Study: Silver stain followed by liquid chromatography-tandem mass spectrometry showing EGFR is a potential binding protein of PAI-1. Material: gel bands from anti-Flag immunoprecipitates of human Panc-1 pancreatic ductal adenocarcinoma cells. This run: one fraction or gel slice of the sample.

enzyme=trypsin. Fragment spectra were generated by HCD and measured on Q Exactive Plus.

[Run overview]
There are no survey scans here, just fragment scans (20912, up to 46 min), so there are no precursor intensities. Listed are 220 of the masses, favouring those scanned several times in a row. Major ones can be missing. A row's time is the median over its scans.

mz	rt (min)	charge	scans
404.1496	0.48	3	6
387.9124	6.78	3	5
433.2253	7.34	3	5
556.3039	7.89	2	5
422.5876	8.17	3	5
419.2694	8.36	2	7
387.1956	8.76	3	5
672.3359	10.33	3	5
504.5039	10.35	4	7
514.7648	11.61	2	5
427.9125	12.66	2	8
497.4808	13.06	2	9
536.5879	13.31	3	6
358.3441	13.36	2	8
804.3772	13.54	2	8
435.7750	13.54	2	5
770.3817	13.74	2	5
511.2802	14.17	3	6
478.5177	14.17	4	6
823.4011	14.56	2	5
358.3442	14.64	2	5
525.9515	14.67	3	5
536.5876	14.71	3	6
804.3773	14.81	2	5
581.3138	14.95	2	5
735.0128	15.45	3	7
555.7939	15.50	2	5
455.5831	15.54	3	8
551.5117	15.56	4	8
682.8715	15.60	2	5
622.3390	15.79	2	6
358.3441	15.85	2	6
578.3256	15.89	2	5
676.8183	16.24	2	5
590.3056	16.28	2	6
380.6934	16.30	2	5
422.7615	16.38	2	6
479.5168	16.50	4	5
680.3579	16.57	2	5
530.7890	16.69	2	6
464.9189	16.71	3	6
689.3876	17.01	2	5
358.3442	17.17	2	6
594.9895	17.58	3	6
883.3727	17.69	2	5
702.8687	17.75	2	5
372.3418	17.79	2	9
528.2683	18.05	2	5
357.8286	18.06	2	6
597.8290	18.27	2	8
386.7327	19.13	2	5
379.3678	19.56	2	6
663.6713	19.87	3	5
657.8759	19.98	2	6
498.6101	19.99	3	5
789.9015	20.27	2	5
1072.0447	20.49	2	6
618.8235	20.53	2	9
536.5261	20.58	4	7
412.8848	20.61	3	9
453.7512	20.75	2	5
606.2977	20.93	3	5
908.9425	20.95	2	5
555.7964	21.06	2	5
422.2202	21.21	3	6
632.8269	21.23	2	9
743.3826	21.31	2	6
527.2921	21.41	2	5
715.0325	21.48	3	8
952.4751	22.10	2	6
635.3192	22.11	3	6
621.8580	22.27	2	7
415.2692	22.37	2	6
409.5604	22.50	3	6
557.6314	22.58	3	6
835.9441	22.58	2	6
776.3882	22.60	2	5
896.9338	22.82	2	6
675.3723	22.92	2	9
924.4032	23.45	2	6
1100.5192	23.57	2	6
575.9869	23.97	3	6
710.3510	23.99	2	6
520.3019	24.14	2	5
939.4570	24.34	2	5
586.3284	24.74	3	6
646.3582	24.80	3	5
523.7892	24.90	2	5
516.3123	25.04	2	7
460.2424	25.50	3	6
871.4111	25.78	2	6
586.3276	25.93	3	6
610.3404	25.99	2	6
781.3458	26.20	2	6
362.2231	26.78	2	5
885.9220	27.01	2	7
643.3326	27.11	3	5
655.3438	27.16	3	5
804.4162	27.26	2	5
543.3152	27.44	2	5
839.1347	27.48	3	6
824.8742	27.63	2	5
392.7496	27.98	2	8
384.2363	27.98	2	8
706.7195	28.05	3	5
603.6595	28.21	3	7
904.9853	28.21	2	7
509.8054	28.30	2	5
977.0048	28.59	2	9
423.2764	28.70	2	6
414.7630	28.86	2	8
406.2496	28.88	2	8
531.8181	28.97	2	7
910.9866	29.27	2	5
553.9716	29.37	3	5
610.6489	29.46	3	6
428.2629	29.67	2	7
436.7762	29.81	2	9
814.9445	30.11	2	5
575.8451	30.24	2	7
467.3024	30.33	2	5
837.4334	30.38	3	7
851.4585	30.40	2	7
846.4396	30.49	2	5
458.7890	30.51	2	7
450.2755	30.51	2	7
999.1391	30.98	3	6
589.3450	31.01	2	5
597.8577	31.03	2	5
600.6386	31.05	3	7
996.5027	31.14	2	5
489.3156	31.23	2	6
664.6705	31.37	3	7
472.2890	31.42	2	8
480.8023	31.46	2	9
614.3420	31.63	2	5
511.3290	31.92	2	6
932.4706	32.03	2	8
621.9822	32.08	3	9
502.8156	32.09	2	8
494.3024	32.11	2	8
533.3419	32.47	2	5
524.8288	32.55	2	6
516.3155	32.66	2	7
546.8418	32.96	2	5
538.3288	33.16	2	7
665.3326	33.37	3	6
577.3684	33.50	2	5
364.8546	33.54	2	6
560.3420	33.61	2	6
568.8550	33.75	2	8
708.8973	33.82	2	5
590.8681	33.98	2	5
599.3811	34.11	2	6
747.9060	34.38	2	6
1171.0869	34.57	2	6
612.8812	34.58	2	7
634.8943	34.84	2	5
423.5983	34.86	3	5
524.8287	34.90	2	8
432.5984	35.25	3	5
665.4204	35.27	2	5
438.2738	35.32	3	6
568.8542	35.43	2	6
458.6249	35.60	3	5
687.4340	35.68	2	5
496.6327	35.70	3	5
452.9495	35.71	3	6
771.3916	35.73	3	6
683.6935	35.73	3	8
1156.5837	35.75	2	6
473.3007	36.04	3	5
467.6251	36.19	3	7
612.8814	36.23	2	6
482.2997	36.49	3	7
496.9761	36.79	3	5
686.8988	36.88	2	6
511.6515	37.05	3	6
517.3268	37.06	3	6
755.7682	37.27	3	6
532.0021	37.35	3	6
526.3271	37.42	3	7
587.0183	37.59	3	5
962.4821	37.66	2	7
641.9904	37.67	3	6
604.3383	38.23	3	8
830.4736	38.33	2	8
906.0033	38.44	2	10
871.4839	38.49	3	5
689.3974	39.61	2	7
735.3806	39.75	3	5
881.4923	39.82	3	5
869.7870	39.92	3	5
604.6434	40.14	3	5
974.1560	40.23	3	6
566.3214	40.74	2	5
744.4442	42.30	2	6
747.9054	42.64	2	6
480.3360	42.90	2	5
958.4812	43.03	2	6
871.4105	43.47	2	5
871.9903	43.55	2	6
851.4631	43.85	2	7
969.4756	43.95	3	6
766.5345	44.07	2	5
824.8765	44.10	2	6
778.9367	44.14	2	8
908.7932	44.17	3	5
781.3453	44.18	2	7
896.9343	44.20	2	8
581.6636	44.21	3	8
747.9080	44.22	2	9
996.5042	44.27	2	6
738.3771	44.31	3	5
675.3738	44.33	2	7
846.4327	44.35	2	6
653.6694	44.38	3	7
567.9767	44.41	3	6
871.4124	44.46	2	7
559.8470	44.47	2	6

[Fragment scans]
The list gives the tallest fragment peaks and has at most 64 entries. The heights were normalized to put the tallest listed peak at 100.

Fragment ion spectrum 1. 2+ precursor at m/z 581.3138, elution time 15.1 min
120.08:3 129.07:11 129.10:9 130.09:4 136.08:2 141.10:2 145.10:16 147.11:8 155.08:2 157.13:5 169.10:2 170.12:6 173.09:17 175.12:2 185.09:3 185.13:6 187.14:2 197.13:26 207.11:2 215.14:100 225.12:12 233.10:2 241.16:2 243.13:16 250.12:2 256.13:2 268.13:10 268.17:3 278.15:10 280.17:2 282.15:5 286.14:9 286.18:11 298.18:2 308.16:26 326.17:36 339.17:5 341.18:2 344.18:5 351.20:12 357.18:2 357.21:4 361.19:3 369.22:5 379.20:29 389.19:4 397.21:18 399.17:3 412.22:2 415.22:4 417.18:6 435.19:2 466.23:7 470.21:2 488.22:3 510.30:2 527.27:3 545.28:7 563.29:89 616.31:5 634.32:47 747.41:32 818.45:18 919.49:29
Candidate: EITALAPSTMK
Assignment confidence: 99%
Ion assignments: 129.10 (y1-H2O), 130.09 (y1-NH3), 141.10 (internal-AP-CO), 145.10 (internal-TA-CO), 147.11 (y1), 155.08 (internal-TA-H2O), 157.13 (internal-AL-CO), 169.10 (internal-AP), 173.09 (internal-TA), 185.09 (internal-PS), 185.13 (internal-AL), 215.14 (a2), 225.12 (b2-H2O), 233.10 (internal-TM), 243.13 (b2), 256.13 (internal-APS), 268.13 (internal-PST-H2O), 268.17 (internal-ITA-H2O), 278.15 (y2), 282.15 (y5²⁺), 286.14 (internal-PST), 286.18 (internal-ITA), 326.17 (b3-H2O), 344.18 (b3), 357.18 (internal-APST), 357.21 (internal-TALA), 361.19 (y3-H2O), 369.22 (internal-LAPS), 379.20 (y3), 397.21 (b4-H2O), 415.22 (b4), 417.18 (internal-PSTM), 466.23 (y4), 510.30 (b5-H2O), 545.28 (y5-H2O), 563.29 (y5), 616.31 (y6-H2O), 634.32 (y6), 747.41 (y7), 818.45 (y8), 919.49 (y9)

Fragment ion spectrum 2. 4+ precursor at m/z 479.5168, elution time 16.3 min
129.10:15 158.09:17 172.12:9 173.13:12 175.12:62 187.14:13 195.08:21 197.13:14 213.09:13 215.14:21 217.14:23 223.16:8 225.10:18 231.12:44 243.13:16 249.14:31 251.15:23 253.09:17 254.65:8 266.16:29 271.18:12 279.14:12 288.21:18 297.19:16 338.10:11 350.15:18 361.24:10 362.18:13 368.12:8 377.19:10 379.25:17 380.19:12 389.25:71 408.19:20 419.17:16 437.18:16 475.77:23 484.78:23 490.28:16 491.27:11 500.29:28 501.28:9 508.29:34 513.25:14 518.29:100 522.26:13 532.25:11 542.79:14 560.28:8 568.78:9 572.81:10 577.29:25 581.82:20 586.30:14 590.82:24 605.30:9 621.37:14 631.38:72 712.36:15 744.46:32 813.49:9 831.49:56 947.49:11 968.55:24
Candidate: KHLEINPDHSIIETLR
Assignment confidence: 99%
Ion assignments: 158.09 (y1-NH3), 175.12 (y1), 187.14 (internal-TL-CO), 197.13 (internal-TL-H2O), 213.09 (internal-PD), 215.14 (internal-TL), 223.16 (internal-HL-CO), 225.10 (internal-HS), 243.13 (internal-LE), 249.14 (b2-NH3), 251.15 (internal-HL), 253.09 (internal-DH), 254.65 (b4²⁺), 266.16 (b2), 271.18 (y2-NH3), 288.21 (y2), 350.15 (internal-PDH), 361.24 (b3-H2O), 362.18 (internal-HLE-H2O), 379.25 (b3), 380.19 (internal-HLE), 389.25 (y3), 437.18 (internal-PDHS), 475.77 (y8-H2O²⁺), 484.78 (y8²⁺), 490.28 (b4-H2O), 500.29 (y4-H2O), 508.29 (b4), 518.29 (y4), 542.79 (b9²⁺), 577.29 (b10-H2O²⁺), 581.82 (y10-H2O²⁺), 586.30 (b10²⁺), 590.82 (y10²⁺), 621.37 (b5), 631.38 (y5), 744.46 (y6), 813.49 (y7-H2O), 831.49 (y7), 947.49 (b8), 968.55 (y8)

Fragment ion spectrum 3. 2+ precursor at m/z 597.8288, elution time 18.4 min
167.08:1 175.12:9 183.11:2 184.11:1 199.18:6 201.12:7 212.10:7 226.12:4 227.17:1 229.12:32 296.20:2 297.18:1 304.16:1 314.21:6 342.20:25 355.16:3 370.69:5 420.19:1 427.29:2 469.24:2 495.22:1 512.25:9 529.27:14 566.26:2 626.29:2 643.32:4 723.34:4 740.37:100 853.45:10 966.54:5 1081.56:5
Candidate: IDIIPNPQER
Assignment confidence: 99%
Ion assignments: 175.12 (y1), 184.11 (internal-PN-CO), 199.18 (internal-II-CO), 201.12 (a2), 212.10 (internal-PN), 226.12 (internal-PQ), 227.17 (internal-II), 229.12 (b2), 304.16 (y2), 314.21 (a3), 342.20 (b3), 355.16 (internal-PQE), 370.69 (y6²⁺), 512.25 (y4-NH3), 529.27 (y4), 566.26 (internal-PNPQE), 626.29 (y5-NH3), 643.32 (y5), 723.34 (y6-NH3), 740.37 (y6), 853.45 (y7), 966.54 (y8), 1081.56 (y9)

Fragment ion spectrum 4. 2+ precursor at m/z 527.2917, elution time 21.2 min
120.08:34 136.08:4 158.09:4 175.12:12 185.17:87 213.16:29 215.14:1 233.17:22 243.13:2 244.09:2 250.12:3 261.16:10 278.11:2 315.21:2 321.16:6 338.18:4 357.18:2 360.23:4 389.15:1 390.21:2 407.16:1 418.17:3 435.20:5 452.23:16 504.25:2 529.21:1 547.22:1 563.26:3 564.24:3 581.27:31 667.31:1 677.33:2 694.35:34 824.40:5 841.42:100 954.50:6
Candidate: VIFLENYR
Assignment confidence: 99%
Ion assignments: 120.08 (imm F), 136.08 (imm Y), 158.09 (y1-NH3), 175.12 (y1), 185.17 (a2), 213.16 (b2), 215.14 (internal-LE-CO), 233.17 (internal-IF-CO), 243.13 (internal-LE), 244.09 (internal-EN), 250.12 (internal-NY-CO), 261.16 (internal-IF), 278.11 (internal-NY), 321.16 (y2-NH3), 338.18 (y2), 357.18 (internal-LEN), 360.23 (b3), 389.15 (internal-ENY-H2O), 390.21 (internal-FLE), 407.16 (internal-ENY), 435.20 (y3-NH3), 452.23 (y3), 504.25 (internal-FLEN), 563.26 (y4-H2O), 564.24 (y4-NH3), 581.27 (y4), 677.33 (y5-NH3), 694.35 (y5), 824.40 (y6-NH3), 841.42 (y6), 954.50 (y7)

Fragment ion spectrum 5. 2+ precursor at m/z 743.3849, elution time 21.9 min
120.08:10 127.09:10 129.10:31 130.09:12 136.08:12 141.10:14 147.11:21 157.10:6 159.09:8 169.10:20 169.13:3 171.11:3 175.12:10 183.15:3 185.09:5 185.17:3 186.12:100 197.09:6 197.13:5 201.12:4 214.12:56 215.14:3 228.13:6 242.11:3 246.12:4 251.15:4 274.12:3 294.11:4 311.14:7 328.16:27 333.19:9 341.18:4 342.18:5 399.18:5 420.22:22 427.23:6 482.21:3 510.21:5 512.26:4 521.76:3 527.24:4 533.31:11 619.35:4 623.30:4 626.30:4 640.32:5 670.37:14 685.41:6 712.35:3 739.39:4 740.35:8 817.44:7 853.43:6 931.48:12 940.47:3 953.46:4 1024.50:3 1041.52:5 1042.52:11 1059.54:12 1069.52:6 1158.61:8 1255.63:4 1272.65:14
Candidate: NVNVQNFHISWK
Assignment confidence: 99%
Ion assignments: 120.08 (imm F), 129.10 (y1-H2O), 130.09 (y1-NH3), 147.11 (y1), 159.09 (imm W), 186.12 (a2), 197.09 (b2-NH3), 201.12 (internal-IS), 214.12 (b2), 228.13 (internal-VQ), 246.12 (internal-SW-CO), 251.15 (internal-HI), 274.12 (internal-SW), 311.14 (b3-NH3), 328.16 (b3), 333.19 (y2), 342.18 (internal-NVQ), 399.18 (internal-NFH), 420.22 (y3), 427.23 (b4), 512.26 (internal-NFHI), 521.76 (y8-NH3²⁺), 527.24 (internal-QNFH), 533.31 (y4), 670.37 (y5), 817.44 (y6), 931.48 (y7), 953.46 (b8), 1041.52 (y8-H2O), 1042.52 (y8-NH3), 1059.54 (y8), 1158.61 (y9), 1255.63 (y10-NH3), 1272.65 (y10)

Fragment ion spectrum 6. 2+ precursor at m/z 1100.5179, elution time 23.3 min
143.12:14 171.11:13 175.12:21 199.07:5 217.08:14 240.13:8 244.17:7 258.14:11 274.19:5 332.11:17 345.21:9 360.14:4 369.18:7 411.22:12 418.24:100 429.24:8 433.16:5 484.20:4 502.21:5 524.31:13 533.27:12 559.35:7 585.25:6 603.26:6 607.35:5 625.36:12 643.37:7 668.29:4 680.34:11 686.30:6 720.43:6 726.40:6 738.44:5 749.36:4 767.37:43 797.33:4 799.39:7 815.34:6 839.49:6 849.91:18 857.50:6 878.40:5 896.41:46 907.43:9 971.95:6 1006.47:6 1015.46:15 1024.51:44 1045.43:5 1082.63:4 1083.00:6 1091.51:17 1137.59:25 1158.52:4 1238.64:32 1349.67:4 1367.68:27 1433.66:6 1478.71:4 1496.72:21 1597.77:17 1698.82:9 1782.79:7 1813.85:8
Candidate: GLSEDTTEETLKESFDGSVR
Assignment confidence: 99%
Ion assignments: 143.12 (a2), 171.11 (b2), 175.12 (y1), 199.07 (internal-SE-H2O), 217.08 (internal-SE), 240.13 (b3-H2O), 258.14 (b3), 274.19 (y2), 332.11 (internal-SED), 360.14 (internal-TEE), 369.18 (b4-H2O), 418.24 (y4), 433.16 (internal-SEDT), 484.20 (b5-H2O), 502.21 (b5), 533.27 (y5), 585.25 (b6-H2O), 603.26 (b6), 680.34 (y6), 686.30 (b7-H2O), 749.36 (y7-H2O), 767.37 (y7), 799.39 (y14²⁺), 815.34 (b8-H2O), 849.91 (y15²⁺), 878.40 (y8-H2O), 896.41 (y8), 907.43 (y16²⁺), 971.95 (y17²⁺), 1015.46 (y18²⁺), 1024.51 (y9), 1045.43 (b10-H2O), 1091.51 (precursor-H2O²⁺), 1137.59 (y10), 1158.52 (b11-H2O), 1238.64 (y11), 1349.67 (y12-H2O), 1367.68 (y12), 1433.66 (b13), 1478.71 (y13-H2O), 1496.72 (y13), 1597.77 (y14), 1698.82 (y15), 1782.79 (b16), 1813.85 (y16)

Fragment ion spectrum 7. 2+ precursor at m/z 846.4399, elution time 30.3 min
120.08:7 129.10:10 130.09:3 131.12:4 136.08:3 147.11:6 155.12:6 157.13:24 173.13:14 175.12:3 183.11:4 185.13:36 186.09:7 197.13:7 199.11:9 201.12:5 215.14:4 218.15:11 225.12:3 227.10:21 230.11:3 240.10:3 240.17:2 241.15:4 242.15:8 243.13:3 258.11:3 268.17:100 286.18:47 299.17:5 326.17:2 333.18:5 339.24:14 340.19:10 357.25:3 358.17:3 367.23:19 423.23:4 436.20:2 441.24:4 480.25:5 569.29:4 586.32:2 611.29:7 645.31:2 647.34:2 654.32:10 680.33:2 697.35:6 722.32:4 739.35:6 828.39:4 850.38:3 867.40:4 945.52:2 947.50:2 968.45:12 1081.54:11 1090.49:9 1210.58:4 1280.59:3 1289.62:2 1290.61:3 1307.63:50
Candidate: ALTVPELTQQMFDAK
Assignment confidence: 99%
Ion assignments: 120.08 (imm F), 129.10 (y1-H2O), 130.09 (y1-NH3), 147.11 (y1), 157.13 (a2), 185.13 (b2), 197.13 (internal-VP), 199.11 (internal-PE-CO), 201.12 (y2-NH3), 215.14 (internal-LT), 218.15 (y2), 225.12 (internal-EL-H2O), 227.10 (internal-PE), 230.11 (internal-TQ), 243.13 (internal-EL), 268.17 (b3-H2O), 286.18 (b3), 326.17 (internal-VPE), 333.18 (y3), 340.19 (internal-PEL), 358.17 (internal-TQQ), 367.23 (b4-H2O), 441.24 (internal-PELT), 480.25 (y4), 569.29 (internal-PELTQ), 611.29 (y5), 645.31 (y11-H2O²⁺), 654.32 (y11²⁺), 697.35 (internal-PELTQQ), 722.32 (y6-NH3), 739.35 (y6), 850.38 (y7-NH3), 867.40 (y7), 968.45 (y8), 1081.54 (y9), 1210.58 (y10), 1289.62 (y11-H2O), 1290.61 (y11-NH3), 1307.63 (y11)

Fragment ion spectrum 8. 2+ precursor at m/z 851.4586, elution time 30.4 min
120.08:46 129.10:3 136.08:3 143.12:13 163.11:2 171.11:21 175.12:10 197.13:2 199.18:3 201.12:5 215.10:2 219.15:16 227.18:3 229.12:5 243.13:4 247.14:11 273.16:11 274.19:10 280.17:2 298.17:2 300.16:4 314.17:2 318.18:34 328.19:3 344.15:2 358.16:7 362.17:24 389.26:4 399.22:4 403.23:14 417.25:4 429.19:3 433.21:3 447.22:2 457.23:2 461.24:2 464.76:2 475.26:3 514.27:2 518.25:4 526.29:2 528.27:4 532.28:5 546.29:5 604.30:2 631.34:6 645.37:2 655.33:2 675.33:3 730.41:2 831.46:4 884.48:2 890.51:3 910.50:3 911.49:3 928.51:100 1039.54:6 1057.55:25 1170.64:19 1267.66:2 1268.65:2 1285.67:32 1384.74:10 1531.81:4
Candidate: AVFVDLEPTVIDEVR
Assignment confidence: 99%
Ion assignments: 120.08 (imm F), 143.12 (a2), 171.11 (b2), 175.12 (y1), 201.12 (internal-TV), 215.10 (internal-VD), 219.15 (internal-VF-CO), 229.12 (internal-DL), 243.13 (internal-LE), 247.14 (internal-VF), 274.19 (y2), 318.18 (b3), 328.19 (internal-VDL), 344.15 (internal-DEV), 358.16 (internal-DLE), 362.17 (internal-FVD), 389.26 (a4), 403.23 (y3), 417.25 (b4), 457.23 (internal-VDLE), 461.24 (internal-VFVD), 464.76 (y8²⁺), 475.26 (internal-FVDL), 514.27 (b5-H2O), 518.25 (y4), 532.28 (b5), 631.34 (y5), 645.37 (b6), 655.33 (internal-PTVIDE), 730.41 (y6), 831.46 (y7), 910.50 (y8-H2O), 911.49 (y8-NH3), 928.51 (y8), 1039.54 (y9-H2O), 1057.55 (y9), 1170.64 (y10), 1267.66 (y11-H2O), 1268.65 (y11-NH3), 1285.67 (y11), 1384.74 (y12), 1531.81 (y13)

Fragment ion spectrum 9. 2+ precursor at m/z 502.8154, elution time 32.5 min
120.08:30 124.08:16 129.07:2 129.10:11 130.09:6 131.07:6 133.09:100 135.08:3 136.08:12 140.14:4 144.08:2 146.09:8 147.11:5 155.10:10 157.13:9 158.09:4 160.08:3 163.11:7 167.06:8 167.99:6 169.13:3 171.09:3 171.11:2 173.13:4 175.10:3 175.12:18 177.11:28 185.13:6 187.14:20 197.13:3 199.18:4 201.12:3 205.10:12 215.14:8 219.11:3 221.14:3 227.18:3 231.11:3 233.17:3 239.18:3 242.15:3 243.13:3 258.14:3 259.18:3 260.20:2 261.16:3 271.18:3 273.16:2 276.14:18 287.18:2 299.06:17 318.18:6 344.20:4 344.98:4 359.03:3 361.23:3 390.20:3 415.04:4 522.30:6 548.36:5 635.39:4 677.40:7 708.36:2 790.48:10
Candidate: TLIEFLLR
Assignment confidence: 90%
Ion assignments: 120.08 (imm F), 158.09 (y1-NH3), 175.12 (y1), 187.14 (a2), 197.13 (b2-H2O), 215.14 (b2), 271.18 (y2-NH3), 390.20 (internal-IEF), 548.36 (y4), 677.40 (y5), 790.48 (y6)

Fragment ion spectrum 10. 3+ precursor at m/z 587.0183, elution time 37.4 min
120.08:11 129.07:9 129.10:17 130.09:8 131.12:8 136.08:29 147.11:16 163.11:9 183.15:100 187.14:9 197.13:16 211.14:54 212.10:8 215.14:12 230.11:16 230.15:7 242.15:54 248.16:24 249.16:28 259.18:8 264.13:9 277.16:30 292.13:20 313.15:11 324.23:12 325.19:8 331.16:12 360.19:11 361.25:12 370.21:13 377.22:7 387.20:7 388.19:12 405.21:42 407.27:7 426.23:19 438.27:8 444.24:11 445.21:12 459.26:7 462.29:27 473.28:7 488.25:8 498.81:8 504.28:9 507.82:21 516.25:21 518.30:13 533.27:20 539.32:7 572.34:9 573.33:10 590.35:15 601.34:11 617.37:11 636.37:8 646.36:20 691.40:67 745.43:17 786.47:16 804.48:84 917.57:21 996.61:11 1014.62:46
Candidate: GALQYLVPILTQTLTK
Assignment confidence: 99%
Ion assignments: 129.07 (b2), 129.10 (y1-H2O), 130.09 (y1-NH3), 136.08 (imm Y), 147.11 (y1), 183.15 (internal-PI-CO), 187.14 (internal-LT-CO), 197.13 (internal-VP), 211.14 (internal-PI), 212.10 (internal-TQ-H2O), 215.14 (internal-LT), 230.11 (internal-TQ), 230.15 (y2-H2O), 242.15 (b3), 248.16 (y2), 249.16 (internal-YL-CO), 264.13 (internal-QY-CO), 277.16 (internal-YL), 292.13 (internal-QY), 313.15 (internal-TQT-H2O), 324.23 (internal-PIL), 331.16 (internal-TQT), 361.25 (y3), 370.21 (b4), 405.21 (internal-LQY), 462.29 (y4), 473.28 (internal-YLVP), 498.81 (y9-H2O²⁺), 504.28 (internal-QYLV), 507.82 (y9²⁺), 516.25 (b5-NH3), 518.30 (internal-LQYL), 533.27 (b5), 572.34 (y5-H2O), 590.35 (y5), 646.36 (b6), 691.40 (y6), 745.43 (b7), 786.47 (y7-H2O), 804.48 (y7), 917.57 (y8), 996.61 (y9-H2O), 1014.62 (y9)

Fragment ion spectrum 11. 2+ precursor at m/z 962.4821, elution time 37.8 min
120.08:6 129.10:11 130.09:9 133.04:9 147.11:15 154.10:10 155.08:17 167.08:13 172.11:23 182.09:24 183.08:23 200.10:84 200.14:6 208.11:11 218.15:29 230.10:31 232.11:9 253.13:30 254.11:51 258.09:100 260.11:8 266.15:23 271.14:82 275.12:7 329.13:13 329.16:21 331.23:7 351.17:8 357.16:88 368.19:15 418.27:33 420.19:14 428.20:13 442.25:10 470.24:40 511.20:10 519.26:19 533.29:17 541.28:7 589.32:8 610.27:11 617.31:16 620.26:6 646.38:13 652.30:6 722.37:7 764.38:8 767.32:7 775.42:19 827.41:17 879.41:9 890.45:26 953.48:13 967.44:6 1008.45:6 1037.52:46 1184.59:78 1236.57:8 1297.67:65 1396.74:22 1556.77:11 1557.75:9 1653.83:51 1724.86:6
Candidate: QAAPC[+57.0215]VLFFDELDSIAK
Assignment confidence: 99%
Ion assignments: 120.08 (imm F), 129.10 (y1-H2O), 130.09 (y1-NH3), 133.04 (imm C(cam)), 147.11 (y1), 172.11 (a2), 182.09 (b2-H2O), 183.08 (b2-NH3), 200.10 (b2), 200.14 (y2-H2O), 218.15 (y2), 230.10 (internal-PC[+57.0215]-CO), 232.11 (internal-C[+57.0215]V-CO), 253.13 (b3-H2O), 254.11 (b3-NH3), 258.09 (internal-PC[+57.0215]), 260.11 (internal-C[+57.0215]V), 271.14 (b3), 329.13 (internal-APC[+57.0215]), 331.23 (y3), 351.17 (b4-NH3), 357.16 (internal-PC[+57.0215]V), 368.19 (b4), 418.27 (y4), 428.20 (internal-APC[+57.0215]V), 470.24 (internal-PC[+57.0215]VL), 511.20 (b5-NH3), 519.26 (y9²⁺), 533.29 (y5), 610.27 (b6-NH3), 617.31 (internal-PC[+57.0215]VLF), 646.38 (y6), 722.37 (b7-H2O), 764.38 (internal-PC[+57.0215]VLFF), 775.42 (y7), 827.41 (y14²⁺), 890.45 (y8), 953.48 (precursor-H2O²⁺), 1037.52 (y9), 1184.59 (y10), 1297.67 (y11), 1396.74 (y12), 1556.77 (y13), 1653.83 (y14), 1724.86 (y15)

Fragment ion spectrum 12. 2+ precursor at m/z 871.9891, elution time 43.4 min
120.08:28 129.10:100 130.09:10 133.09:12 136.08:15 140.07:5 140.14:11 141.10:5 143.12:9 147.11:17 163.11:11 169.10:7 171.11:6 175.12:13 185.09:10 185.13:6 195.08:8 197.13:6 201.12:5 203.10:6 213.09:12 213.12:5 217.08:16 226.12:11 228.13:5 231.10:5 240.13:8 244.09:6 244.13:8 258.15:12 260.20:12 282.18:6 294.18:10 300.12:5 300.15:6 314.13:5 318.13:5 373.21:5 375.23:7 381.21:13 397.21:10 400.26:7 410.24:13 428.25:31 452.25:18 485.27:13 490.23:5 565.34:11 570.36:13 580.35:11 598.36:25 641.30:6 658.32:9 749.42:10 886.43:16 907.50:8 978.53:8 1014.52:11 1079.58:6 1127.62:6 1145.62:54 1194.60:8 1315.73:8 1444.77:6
Candidate: GLKEGIPALDNFLDKL
Assignment confidence: 99%
Ion assignments: 120.08 (imm F), 143.12 (a2), 171.11 (b2), 260.20 (y2), 282.18 (b3-NH3), 375.23 (y3), 397.21 (internal-EGIP), 400.26 (a4), 410.24 (b4-H2O), 428.25 (b4), 485.27 (b5), 490.23 (internal-LDNF), 570.36 (a6), 580.35 (b6-H2O), 598.36 (b6), 658.32 (internal-PALDNF), 749.42 (y6), 1145.62 (y10), 1315.73 (y12), 1444.77 (y13)
Probably mixed in: ETTDTDTADQVIASFK, charge 2, m/z 871.41; its peaks: 147.11 (y1), 231.10 (b2), 294.18 (y2), 381.21 (y3), 452.25 (y4), 565.34 (y5), 907.50 (y8), 978.53 (y9), 1079.58 (y10), 1194.60 (y11)

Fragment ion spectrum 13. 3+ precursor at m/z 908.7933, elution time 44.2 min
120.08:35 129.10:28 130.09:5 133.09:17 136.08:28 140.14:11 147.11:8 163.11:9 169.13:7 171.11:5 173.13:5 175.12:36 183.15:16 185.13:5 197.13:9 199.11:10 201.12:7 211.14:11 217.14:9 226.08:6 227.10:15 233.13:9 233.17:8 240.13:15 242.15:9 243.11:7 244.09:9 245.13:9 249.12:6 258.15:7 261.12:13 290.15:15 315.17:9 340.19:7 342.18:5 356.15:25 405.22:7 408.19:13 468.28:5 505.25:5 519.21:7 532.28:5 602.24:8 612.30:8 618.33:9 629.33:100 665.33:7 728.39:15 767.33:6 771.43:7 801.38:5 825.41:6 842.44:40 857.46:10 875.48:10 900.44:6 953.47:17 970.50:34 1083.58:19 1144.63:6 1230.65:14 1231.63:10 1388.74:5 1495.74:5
Candidate: EKPYFPIPEEYTFIQNVPLEDR
Assignment confidence: 99%
Ion assignments: 120.08 (imm F), 136.08 (imm Y), 169.13 (internal-VP-CO), 175.12 (y1), 183.15 (internal-PI-CO), 197.13 (internal-VP), 199.11 (internal-PE-CO), 211.14 (internal-PI), 217.14 (internal-FP-CO), 227.10 (internal-PE), 233.13 (internal-PY-CO), 240.13 (b2-H2O), 242.15 (internal-IQ), 243.11 (internal-QN), 245.13 (internal-FP), 249.12 (internal-TF), 258.15 (b2), 261.12 (internal-PY), 290.15 (y2), 315.17 (y5²⁺), 340.19 (internal-IPE), 342.18 (internal-QNV), 356.15 (internal-PEE), 408.19 (internal-PYF), 505.25 (internal-PYFP), 519.21 (internal-PEEY), 532.28 (y4), 612.30 (y5-NH3), 618.33 (internal-PYFPI), 629.33 (y5), 665.33 (b5), 728.39 (y6), 825.41 (y7-NH3), 842.44 (y7), 857.46 (b7-H2O), 875.48 (b7), 953.47 (y8-NH3), 970.50 (y8), 1083.58 (y9), 1230.65 (y10)

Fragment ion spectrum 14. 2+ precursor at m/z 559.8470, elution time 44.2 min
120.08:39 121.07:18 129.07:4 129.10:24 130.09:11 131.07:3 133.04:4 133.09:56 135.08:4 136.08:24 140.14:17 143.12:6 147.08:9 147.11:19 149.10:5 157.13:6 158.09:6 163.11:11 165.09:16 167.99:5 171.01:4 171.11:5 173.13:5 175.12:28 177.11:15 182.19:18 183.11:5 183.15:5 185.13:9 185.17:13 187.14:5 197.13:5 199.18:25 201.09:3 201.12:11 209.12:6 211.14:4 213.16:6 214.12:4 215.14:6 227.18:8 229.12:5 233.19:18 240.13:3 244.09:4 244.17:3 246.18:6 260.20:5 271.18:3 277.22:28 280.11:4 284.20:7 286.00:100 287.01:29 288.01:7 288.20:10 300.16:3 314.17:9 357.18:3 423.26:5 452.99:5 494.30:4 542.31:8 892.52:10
Candidate: ILGLLDAYLK
Assignment confidence: 99%
Ion assignments: 129.10 (y1-H2O), 130.09 (y1-NH3), 136.08 (imm Y), 147.11 (y1), 199.18 (a2), 227.18 (b2), 260.20 (y2), 284.20 (b3), 423.26 (y3), 494.30 (y4), 892.52 (y8)

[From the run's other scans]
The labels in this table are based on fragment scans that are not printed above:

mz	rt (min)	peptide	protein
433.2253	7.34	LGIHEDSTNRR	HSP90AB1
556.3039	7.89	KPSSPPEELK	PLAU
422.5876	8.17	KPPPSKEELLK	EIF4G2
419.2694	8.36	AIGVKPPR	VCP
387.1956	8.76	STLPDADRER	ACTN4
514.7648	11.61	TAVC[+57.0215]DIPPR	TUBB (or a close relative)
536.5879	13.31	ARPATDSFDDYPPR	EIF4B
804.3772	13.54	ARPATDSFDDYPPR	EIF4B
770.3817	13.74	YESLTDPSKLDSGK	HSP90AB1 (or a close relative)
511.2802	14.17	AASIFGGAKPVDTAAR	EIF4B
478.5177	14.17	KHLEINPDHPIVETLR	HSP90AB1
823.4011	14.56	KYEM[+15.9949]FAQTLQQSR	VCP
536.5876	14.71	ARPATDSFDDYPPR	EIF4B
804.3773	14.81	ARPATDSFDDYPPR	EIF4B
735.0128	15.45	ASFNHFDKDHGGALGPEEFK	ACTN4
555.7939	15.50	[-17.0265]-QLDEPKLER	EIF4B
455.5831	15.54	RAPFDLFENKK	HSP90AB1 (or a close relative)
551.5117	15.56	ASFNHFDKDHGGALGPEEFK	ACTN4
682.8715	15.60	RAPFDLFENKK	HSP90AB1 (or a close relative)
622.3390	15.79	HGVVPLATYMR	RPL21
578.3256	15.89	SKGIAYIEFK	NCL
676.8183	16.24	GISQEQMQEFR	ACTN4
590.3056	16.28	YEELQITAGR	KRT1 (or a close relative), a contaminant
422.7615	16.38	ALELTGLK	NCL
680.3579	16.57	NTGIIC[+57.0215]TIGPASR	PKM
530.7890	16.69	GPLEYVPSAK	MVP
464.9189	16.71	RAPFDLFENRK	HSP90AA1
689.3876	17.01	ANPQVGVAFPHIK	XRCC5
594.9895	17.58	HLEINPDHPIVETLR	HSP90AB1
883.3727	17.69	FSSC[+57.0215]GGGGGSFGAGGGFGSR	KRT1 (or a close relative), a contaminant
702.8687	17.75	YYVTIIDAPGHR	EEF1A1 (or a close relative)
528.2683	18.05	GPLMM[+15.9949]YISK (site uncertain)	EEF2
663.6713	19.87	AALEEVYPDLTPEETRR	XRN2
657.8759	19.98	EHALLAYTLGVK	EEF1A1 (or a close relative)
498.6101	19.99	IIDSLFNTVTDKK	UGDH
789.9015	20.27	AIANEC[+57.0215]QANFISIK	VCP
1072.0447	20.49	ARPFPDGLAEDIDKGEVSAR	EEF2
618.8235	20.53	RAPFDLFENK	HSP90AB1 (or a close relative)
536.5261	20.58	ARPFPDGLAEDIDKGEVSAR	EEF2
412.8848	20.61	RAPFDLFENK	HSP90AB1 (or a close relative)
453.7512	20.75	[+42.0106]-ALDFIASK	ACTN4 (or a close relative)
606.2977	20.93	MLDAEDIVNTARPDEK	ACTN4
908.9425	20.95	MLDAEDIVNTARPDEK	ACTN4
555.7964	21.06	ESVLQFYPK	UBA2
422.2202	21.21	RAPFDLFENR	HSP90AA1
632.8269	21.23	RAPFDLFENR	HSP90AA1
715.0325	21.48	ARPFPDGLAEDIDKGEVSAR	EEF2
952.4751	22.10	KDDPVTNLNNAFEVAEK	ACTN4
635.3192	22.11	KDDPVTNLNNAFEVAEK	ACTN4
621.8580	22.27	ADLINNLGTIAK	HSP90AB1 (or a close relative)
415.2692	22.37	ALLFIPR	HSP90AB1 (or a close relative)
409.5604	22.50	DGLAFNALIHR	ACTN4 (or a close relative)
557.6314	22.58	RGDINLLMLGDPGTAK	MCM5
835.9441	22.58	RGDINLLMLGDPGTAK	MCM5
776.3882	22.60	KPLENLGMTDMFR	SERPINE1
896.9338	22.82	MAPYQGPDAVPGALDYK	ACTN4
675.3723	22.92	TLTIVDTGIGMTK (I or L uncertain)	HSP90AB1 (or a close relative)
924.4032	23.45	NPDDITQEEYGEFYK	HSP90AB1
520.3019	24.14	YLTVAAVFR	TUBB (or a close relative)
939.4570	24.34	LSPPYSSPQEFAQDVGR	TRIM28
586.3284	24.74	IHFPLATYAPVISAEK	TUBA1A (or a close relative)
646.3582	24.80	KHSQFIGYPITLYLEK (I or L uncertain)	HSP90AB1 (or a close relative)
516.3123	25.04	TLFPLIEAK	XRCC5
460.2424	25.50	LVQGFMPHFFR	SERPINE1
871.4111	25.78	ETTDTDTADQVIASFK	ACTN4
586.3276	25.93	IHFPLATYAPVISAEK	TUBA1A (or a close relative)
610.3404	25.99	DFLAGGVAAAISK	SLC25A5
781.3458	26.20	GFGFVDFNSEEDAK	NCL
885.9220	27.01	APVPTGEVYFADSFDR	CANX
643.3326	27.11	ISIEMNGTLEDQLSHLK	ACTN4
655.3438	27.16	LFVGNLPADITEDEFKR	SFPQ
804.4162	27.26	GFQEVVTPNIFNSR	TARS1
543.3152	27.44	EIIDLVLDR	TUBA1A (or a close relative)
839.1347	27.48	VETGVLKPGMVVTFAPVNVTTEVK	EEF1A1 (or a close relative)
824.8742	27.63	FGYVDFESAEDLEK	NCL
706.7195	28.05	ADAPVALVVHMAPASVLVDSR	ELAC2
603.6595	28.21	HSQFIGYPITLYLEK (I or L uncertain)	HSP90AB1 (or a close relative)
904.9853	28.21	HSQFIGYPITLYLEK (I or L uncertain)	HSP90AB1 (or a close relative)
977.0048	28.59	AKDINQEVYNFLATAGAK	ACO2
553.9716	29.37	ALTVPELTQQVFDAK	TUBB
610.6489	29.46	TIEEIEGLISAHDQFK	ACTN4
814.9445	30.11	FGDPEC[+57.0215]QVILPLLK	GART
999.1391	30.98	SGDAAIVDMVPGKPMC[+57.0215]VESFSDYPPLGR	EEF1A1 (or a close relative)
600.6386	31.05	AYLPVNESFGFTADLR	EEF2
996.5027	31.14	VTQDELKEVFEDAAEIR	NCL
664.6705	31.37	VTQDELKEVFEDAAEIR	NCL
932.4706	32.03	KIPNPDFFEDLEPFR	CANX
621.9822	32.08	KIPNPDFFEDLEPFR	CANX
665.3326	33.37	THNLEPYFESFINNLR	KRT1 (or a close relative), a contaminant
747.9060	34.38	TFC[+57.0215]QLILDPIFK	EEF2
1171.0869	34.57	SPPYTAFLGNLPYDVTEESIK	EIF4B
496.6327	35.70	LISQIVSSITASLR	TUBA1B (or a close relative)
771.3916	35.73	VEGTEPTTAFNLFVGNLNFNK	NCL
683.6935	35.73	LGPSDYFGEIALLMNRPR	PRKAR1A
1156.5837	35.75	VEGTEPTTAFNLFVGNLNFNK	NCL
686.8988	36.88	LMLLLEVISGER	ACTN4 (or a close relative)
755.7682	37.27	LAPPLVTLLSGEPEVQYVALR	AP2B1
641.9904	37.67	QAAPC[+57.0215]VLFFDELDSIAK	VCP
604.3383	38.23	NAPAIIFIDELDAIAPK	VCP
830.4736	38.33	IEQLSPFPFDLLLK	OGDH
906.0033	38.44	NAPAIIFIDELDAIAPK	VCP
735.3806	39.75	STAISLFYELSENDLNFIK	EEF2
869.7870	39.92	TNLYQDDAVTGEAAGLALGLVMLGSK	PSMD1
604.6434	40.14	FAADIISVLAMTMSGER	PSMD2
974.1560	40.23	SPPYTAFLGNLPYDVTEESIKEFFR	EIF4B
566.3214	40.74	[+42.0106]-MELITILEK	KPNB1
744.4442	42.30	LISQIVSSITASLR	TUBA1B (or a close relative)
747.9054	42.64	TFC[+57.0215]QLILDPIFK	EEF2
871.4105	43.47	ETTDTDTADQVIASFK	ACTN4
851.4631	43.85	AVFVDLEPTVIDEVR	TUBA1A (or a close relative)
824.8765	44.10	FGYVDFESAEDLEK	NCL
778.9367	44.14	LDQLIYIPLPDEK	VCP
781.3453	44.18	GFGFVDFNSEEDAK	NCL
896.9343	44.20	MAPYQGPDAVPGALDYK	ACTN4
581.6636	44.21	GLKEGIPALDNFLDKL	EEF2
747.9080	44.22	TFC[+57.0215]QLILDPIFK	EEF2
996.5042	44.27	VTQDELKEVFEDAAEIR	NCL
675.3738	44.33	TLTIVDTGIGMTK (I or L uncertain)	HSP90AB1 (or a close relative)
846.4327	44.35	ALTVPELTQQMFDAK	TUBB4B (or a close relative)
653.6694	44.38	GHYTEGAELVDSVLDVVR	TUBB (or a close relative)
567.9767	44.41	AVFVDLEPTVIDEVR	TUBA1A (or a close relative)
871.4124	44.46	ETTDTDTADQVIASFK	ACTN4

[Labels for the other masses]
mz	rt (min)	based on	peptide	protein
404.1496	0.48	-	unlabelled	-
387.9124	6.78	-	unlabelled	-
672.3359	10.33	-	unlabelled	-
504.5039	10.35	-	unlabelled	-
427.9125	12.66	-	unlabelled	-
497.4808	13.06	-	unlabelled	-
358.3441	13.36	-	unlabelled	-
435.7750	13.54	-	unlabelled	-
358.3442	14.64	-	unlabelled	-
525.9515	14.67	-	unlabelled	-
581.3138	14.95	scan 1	EITALAPSTMK	ACTG1 (or a close relative)
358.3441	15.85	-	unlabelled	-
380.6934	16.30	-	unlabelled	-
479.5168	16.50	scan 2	KHLEINPDHSIIETLR	HSP90AA1
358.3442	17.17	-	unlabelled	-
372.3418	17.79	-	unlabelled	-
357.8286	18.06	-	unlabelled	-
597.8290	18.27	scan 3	IDIIPNPQER	HSP90AB1 (or a close relative)
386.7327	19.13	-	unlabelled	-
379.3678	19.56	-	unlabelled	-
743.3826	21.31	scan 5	NVNVQNFHISWK	ACTN4
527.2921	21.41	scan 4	VIFLENYR	PYGB (or a close relative)
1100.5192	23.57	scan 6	GLSEDTTEETLKESFDGSVR	NCL
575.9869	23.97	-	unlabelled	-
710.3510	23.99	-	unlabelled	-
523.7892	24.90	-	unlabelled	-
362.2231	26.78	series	likely a PEG-type polymer or detergent, in a series 44.026 Da apart in neutral mass	-
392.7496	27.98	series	likely a PEG-type polymer or detergent, in a series 44.026 Da apart in neutral mass	-
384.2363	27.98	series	likely a PEG-type polymer or detergent, in a series 44.026 Da apart in neutral mass	-
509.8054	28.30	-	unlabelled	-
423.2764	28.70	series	likely a PEG-type polymer or detergent, in a series 44.026 Da apart in neutral mass	-
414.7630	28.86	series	likely a PEG-type polymer or detergent, in a series 44.026 Da apart in neutral mass	-
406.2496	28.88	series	likely a PEG-type polymer or detergent, in a series 44.026 Da apart in neutral mass	-
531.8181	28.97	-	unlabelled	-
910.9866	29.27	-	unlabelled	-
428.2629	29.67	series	likely a PEG-type polymer or detergent, in a series 44.026 Da apart in neutral mass	-
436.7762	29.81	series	likely a PEG-type polymer or detergent, in a series 44.026 Da apart in neutral mass	-
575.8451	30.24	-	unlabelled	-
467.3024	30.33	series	likely a PEG-type polymer or detergent, in a series 44.026 Da apart in neutral mass	-
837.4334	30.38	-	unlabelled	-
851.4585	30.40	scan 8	AVFVDLEPTVIDEVR	TUBA1A (or a close relative)
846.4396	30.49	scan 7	ALTVPELTQQMFDAK	TUBB4B (or a close relative)
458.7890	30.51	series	likely a PEG-type polymer or detergent, in a series 44.026 Da apart in neutral mass	-
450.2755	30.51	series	likely a PEG-type polymer or detergent, in a series 44.026 Da apart in neutral mass	-
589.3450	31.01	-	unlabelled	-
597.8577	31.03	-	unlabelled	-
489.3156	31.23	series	likely a PEG-type polymer or detergent, in a series 44.026 Da apart in neutral mass	-
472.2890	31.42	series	likely a PEG-type polymer or detergent, in a series 44.026 Da apart in neutral mass	-
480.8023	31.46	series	likely a PEG-type polymer or detergent, in a series 44.026 Da apart in neutral mass	-
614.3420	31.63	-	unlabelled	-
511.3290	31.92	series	likely a PEG-type polymer or detergent, in a series 44.026 Da apart in neutral mass	-
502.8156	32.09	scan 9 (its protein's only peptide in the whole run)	TLIEFLLR	LAP3 (rests on one peptide)
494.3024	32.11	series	likely a PEG-type polymer or detergent, in a series 44.026 Da apart in neutral mass	-
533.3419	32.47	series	likely a PEG-type polymer or detergent, in a series 44.026 Da apart in neutral mass	-
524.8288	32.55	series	likely a PEG-type polymer or detergent, in a series 44.026 Da apart in neutral mass	-
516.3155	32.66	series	likely a PEG-type polymer or detergent, in a series 44.026 Da apart in neutral mass	-
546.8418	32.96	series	likely a PEG-type polymer or detergent, in a series 44.026 Da apart in neutral mass	-
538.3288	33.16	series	likely a PEG-type polymer or detergent, in a series 44.026 Da apart in neutral mass	-
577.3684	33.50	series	likely a PEG-type polymer or detergent, in a series 44.026 Da apart in neutral mass	-
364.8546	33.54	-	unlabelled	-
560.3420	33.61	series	likely a PEG-type polymer or detergent, in a series 44.026 Da apart in neutral mass	-
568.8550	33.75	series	likely a PEG-type polymer or detergent, in a series 44.026 Da apart in neutral mass	-
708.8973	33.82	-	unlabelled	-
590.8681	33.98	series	likely a PEG-type polymer or detergent, in a series 44.026 Da apart in neutral mass	-
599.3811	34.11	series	likely a PEG-type polymer or detergent, in a series 44.026 Da apart in neutral mass	-
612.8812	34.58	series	likely a PEG-type polymer or detergent, in a series 44.026 Da apart in neutral mass	-
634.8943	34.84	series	likely a PEG-type polymer or detergent, in a series 44.026 Da apart in neutral mass	-
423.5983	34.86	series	likely a PEG-type polymer or detergent, in a series 44.026 Da apart in neutral mass	-
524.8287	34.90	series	likely a PEG-type polymer or detergent, in a series 44.026 Da apart in neutral mass	-
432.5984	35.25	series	likely a PEG-type polymer or detergent, in a series 44.026 Da apart in neutral mass	-
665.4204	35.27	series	likely a PEG-type polymer or detergent, in a series 44.026 Da apart in neutral mass	-
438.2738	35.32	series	likely a PEG-type polymer or detergent, in a series 44.026 Da apart in neutral mass	-
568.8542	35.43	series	likely a PEG-type polymer or detergent, in a series 44.026 Da apart in neutral mass	-
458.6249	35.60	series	likely a PEG-type polymer or detergent, in a series 44.026 Da apart in neutral mass	-
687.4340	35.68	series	likely a PEG-type polymer or detergent, in a series 44.026 Da apart in neutral mass	-
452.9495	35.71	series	likely a PEG-type polymer or detergent, in a series 44.026 Da apart in neutral mass	-
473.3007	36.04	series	likely a PEG-type polymer or detergent, in a series 44.026 Da apart in neutral mass	-
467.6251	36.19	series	likely a PEG-type polymer or detergent, in a series 44.026 Da apart in neutral mass	-
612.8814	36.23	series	likely a PEG-type polymer or detergent, in a series 44.026 Da apart in neutral mass	-
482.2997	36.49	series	likely a PEG-type polymer or detergent, in a series 44.026 Da apart in neutral mass	-
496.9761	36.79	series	likely a PEG-type polymer or detergent, in a series 44.026 Da apart in neutral mass	-
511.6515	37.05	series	likely a PEG-type polymer or detergent, in a series 44.026 Da apart in neutral mass	-
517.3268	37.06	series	likely a PEG-type polymer or detergent, in a series 44.026 Da apart in neutral mass	-
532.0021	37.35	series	likely a PEG-type polymer or detergent, in a series 44.026 Da apart in neutral mass	-
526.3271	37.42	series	likely a PEG-type polymer or detergent, in a series 44.026 Da apart in neutral mass	-
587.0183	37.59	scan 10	GALQYLVPILTQTLTK	KPNB1
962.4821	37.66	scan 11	QAAPC[+57.0215]VLFFDELDSIAK	VCP
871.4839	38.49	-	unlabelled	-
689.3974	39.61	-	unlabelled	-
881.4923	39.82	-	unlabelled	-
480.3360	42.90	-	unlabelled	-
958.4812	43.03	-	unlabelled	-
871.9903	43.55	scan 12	GLKEGIPALDNFLDKL	EEF2
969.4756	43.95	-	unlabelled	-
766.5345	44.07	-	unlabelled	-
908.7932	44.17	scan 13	EKPYFPIPEEYTFIQNVPLEDR	HNRNPU
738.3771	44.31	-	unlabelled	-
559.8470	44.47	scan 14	ILGLLDAYLK	EEF1G

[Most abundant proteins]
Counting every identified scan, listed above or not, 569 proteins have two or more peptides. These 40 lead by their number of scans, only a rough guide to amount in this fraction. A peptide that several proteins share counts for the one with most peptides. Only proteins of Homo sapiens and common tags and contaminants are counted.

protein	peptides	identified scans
Alpha-actinin-4 (ACTN4, O43707)	93	636
Heat shock protein HSP 90-beta (HSP90AB1, P08238)	73	553
Elongation factor 2 (EEF2, P13639)	79	451
Transitional endoplasmic reticulum ATPase (VCP, P55072)	67	356
Nucleolin (NCL, P19338)	46	306
Glycogen phosphorylase, brain form (PYGB, P11216)	58	225
Eukaryotic translation initiation factor 4B (EIF4B, P23588)	51	204
Tubulin beta chain (TUBB, P07437)	40	194
X-ray repair cross-complementing protein 5 (XRCC5, P13010)	40	163
Heat shock protein HSP 90-alpha (HSP90AA1, P07900)	34	161
26S proteasome non-ATPase regulatory subunit 2 (PSMD2, Q13200)	51	157
Tubulin alpha-1A chain (TUBA1A, Q71U36) (or a close relative)	23	156
Heat shock 70 kDa protein 4 (HSPA4, P34932)	44	145
Elongation factor 1-alpha 1 (EEF1A1, P68104) (or a close relative)	26	128
Alpha-actinin-1 (ACTN1, P12814)	33	127
Keratin, type II cytoskeletal 1 (KRT1, P04264), a common contaminant	40	124
Heterogeneous nuclear ribonucleoprotein U (HNRNPU, Q00839)	45	121
Plasminogen activator inhibitor 1 (SERPINE1, P05121)	27	120
Importin subunit beta-1 (KPNB1, Q14974)	28	114
Neutral alpha-glucosidase AB (GANAB, Q14697)	36	105
26S proteasome non-ATPase regulatory subunit 1 (PSMD1, Q99460)	39	100
Endoplasmin (HSP90B1, P14625)	34	92
Major vault protein (MVP, Q14764)	40	89
Ubiquitin-like modifier-activating enzyme 1 (UBA1, P22314)	35	86
Heat shock protein 105 kDa (HSPH1, Q92598)	38	82
Glutamine--tRNA ligase (QARS1, P47897)	37	81
Transcription intermediary factor 1-beta (TRIM28, Q13263)	26	81
Exportin-2 (CSE1L, P55060)	33	77
ATP-dependent 6-phosphofructokinase, platelet type (PFKP, Q01813)	29	77
Coatomer subunit gamma-1 (COPG1, Q9Y678)	33	76
Staphylococcal nuclease domain-containing protein 1 (SND1, Q7KZF4)	36	75
Splicing factor, proline- and glutamine-rich (SFPQ, P23246)	35	74
Eukaryotic translation initiation factor 4 gamma 2 (EIF4G2, P78344)	31	73
Programmed cell death 6-interacting protein (PDCD6IP, Q8WUM4)	37	71
Threonine--tRNA ligase 1, cytoplasmic (TARS1, P26639)	35	71
Heat shock cognate 71 kDa protein (HSPA8, P11142)	28	71
Actin, cytoplasmic 2 (ACTG1, P63261)	22	71
Nucleolar RNA helicase 2 (DDX21, Q9NR30)	29	69
Urokinase-type plasminogen activator (PLAU, P00749)	24	69
DNA replication licensing factor MCM3 (MCM3, P25205)	34	68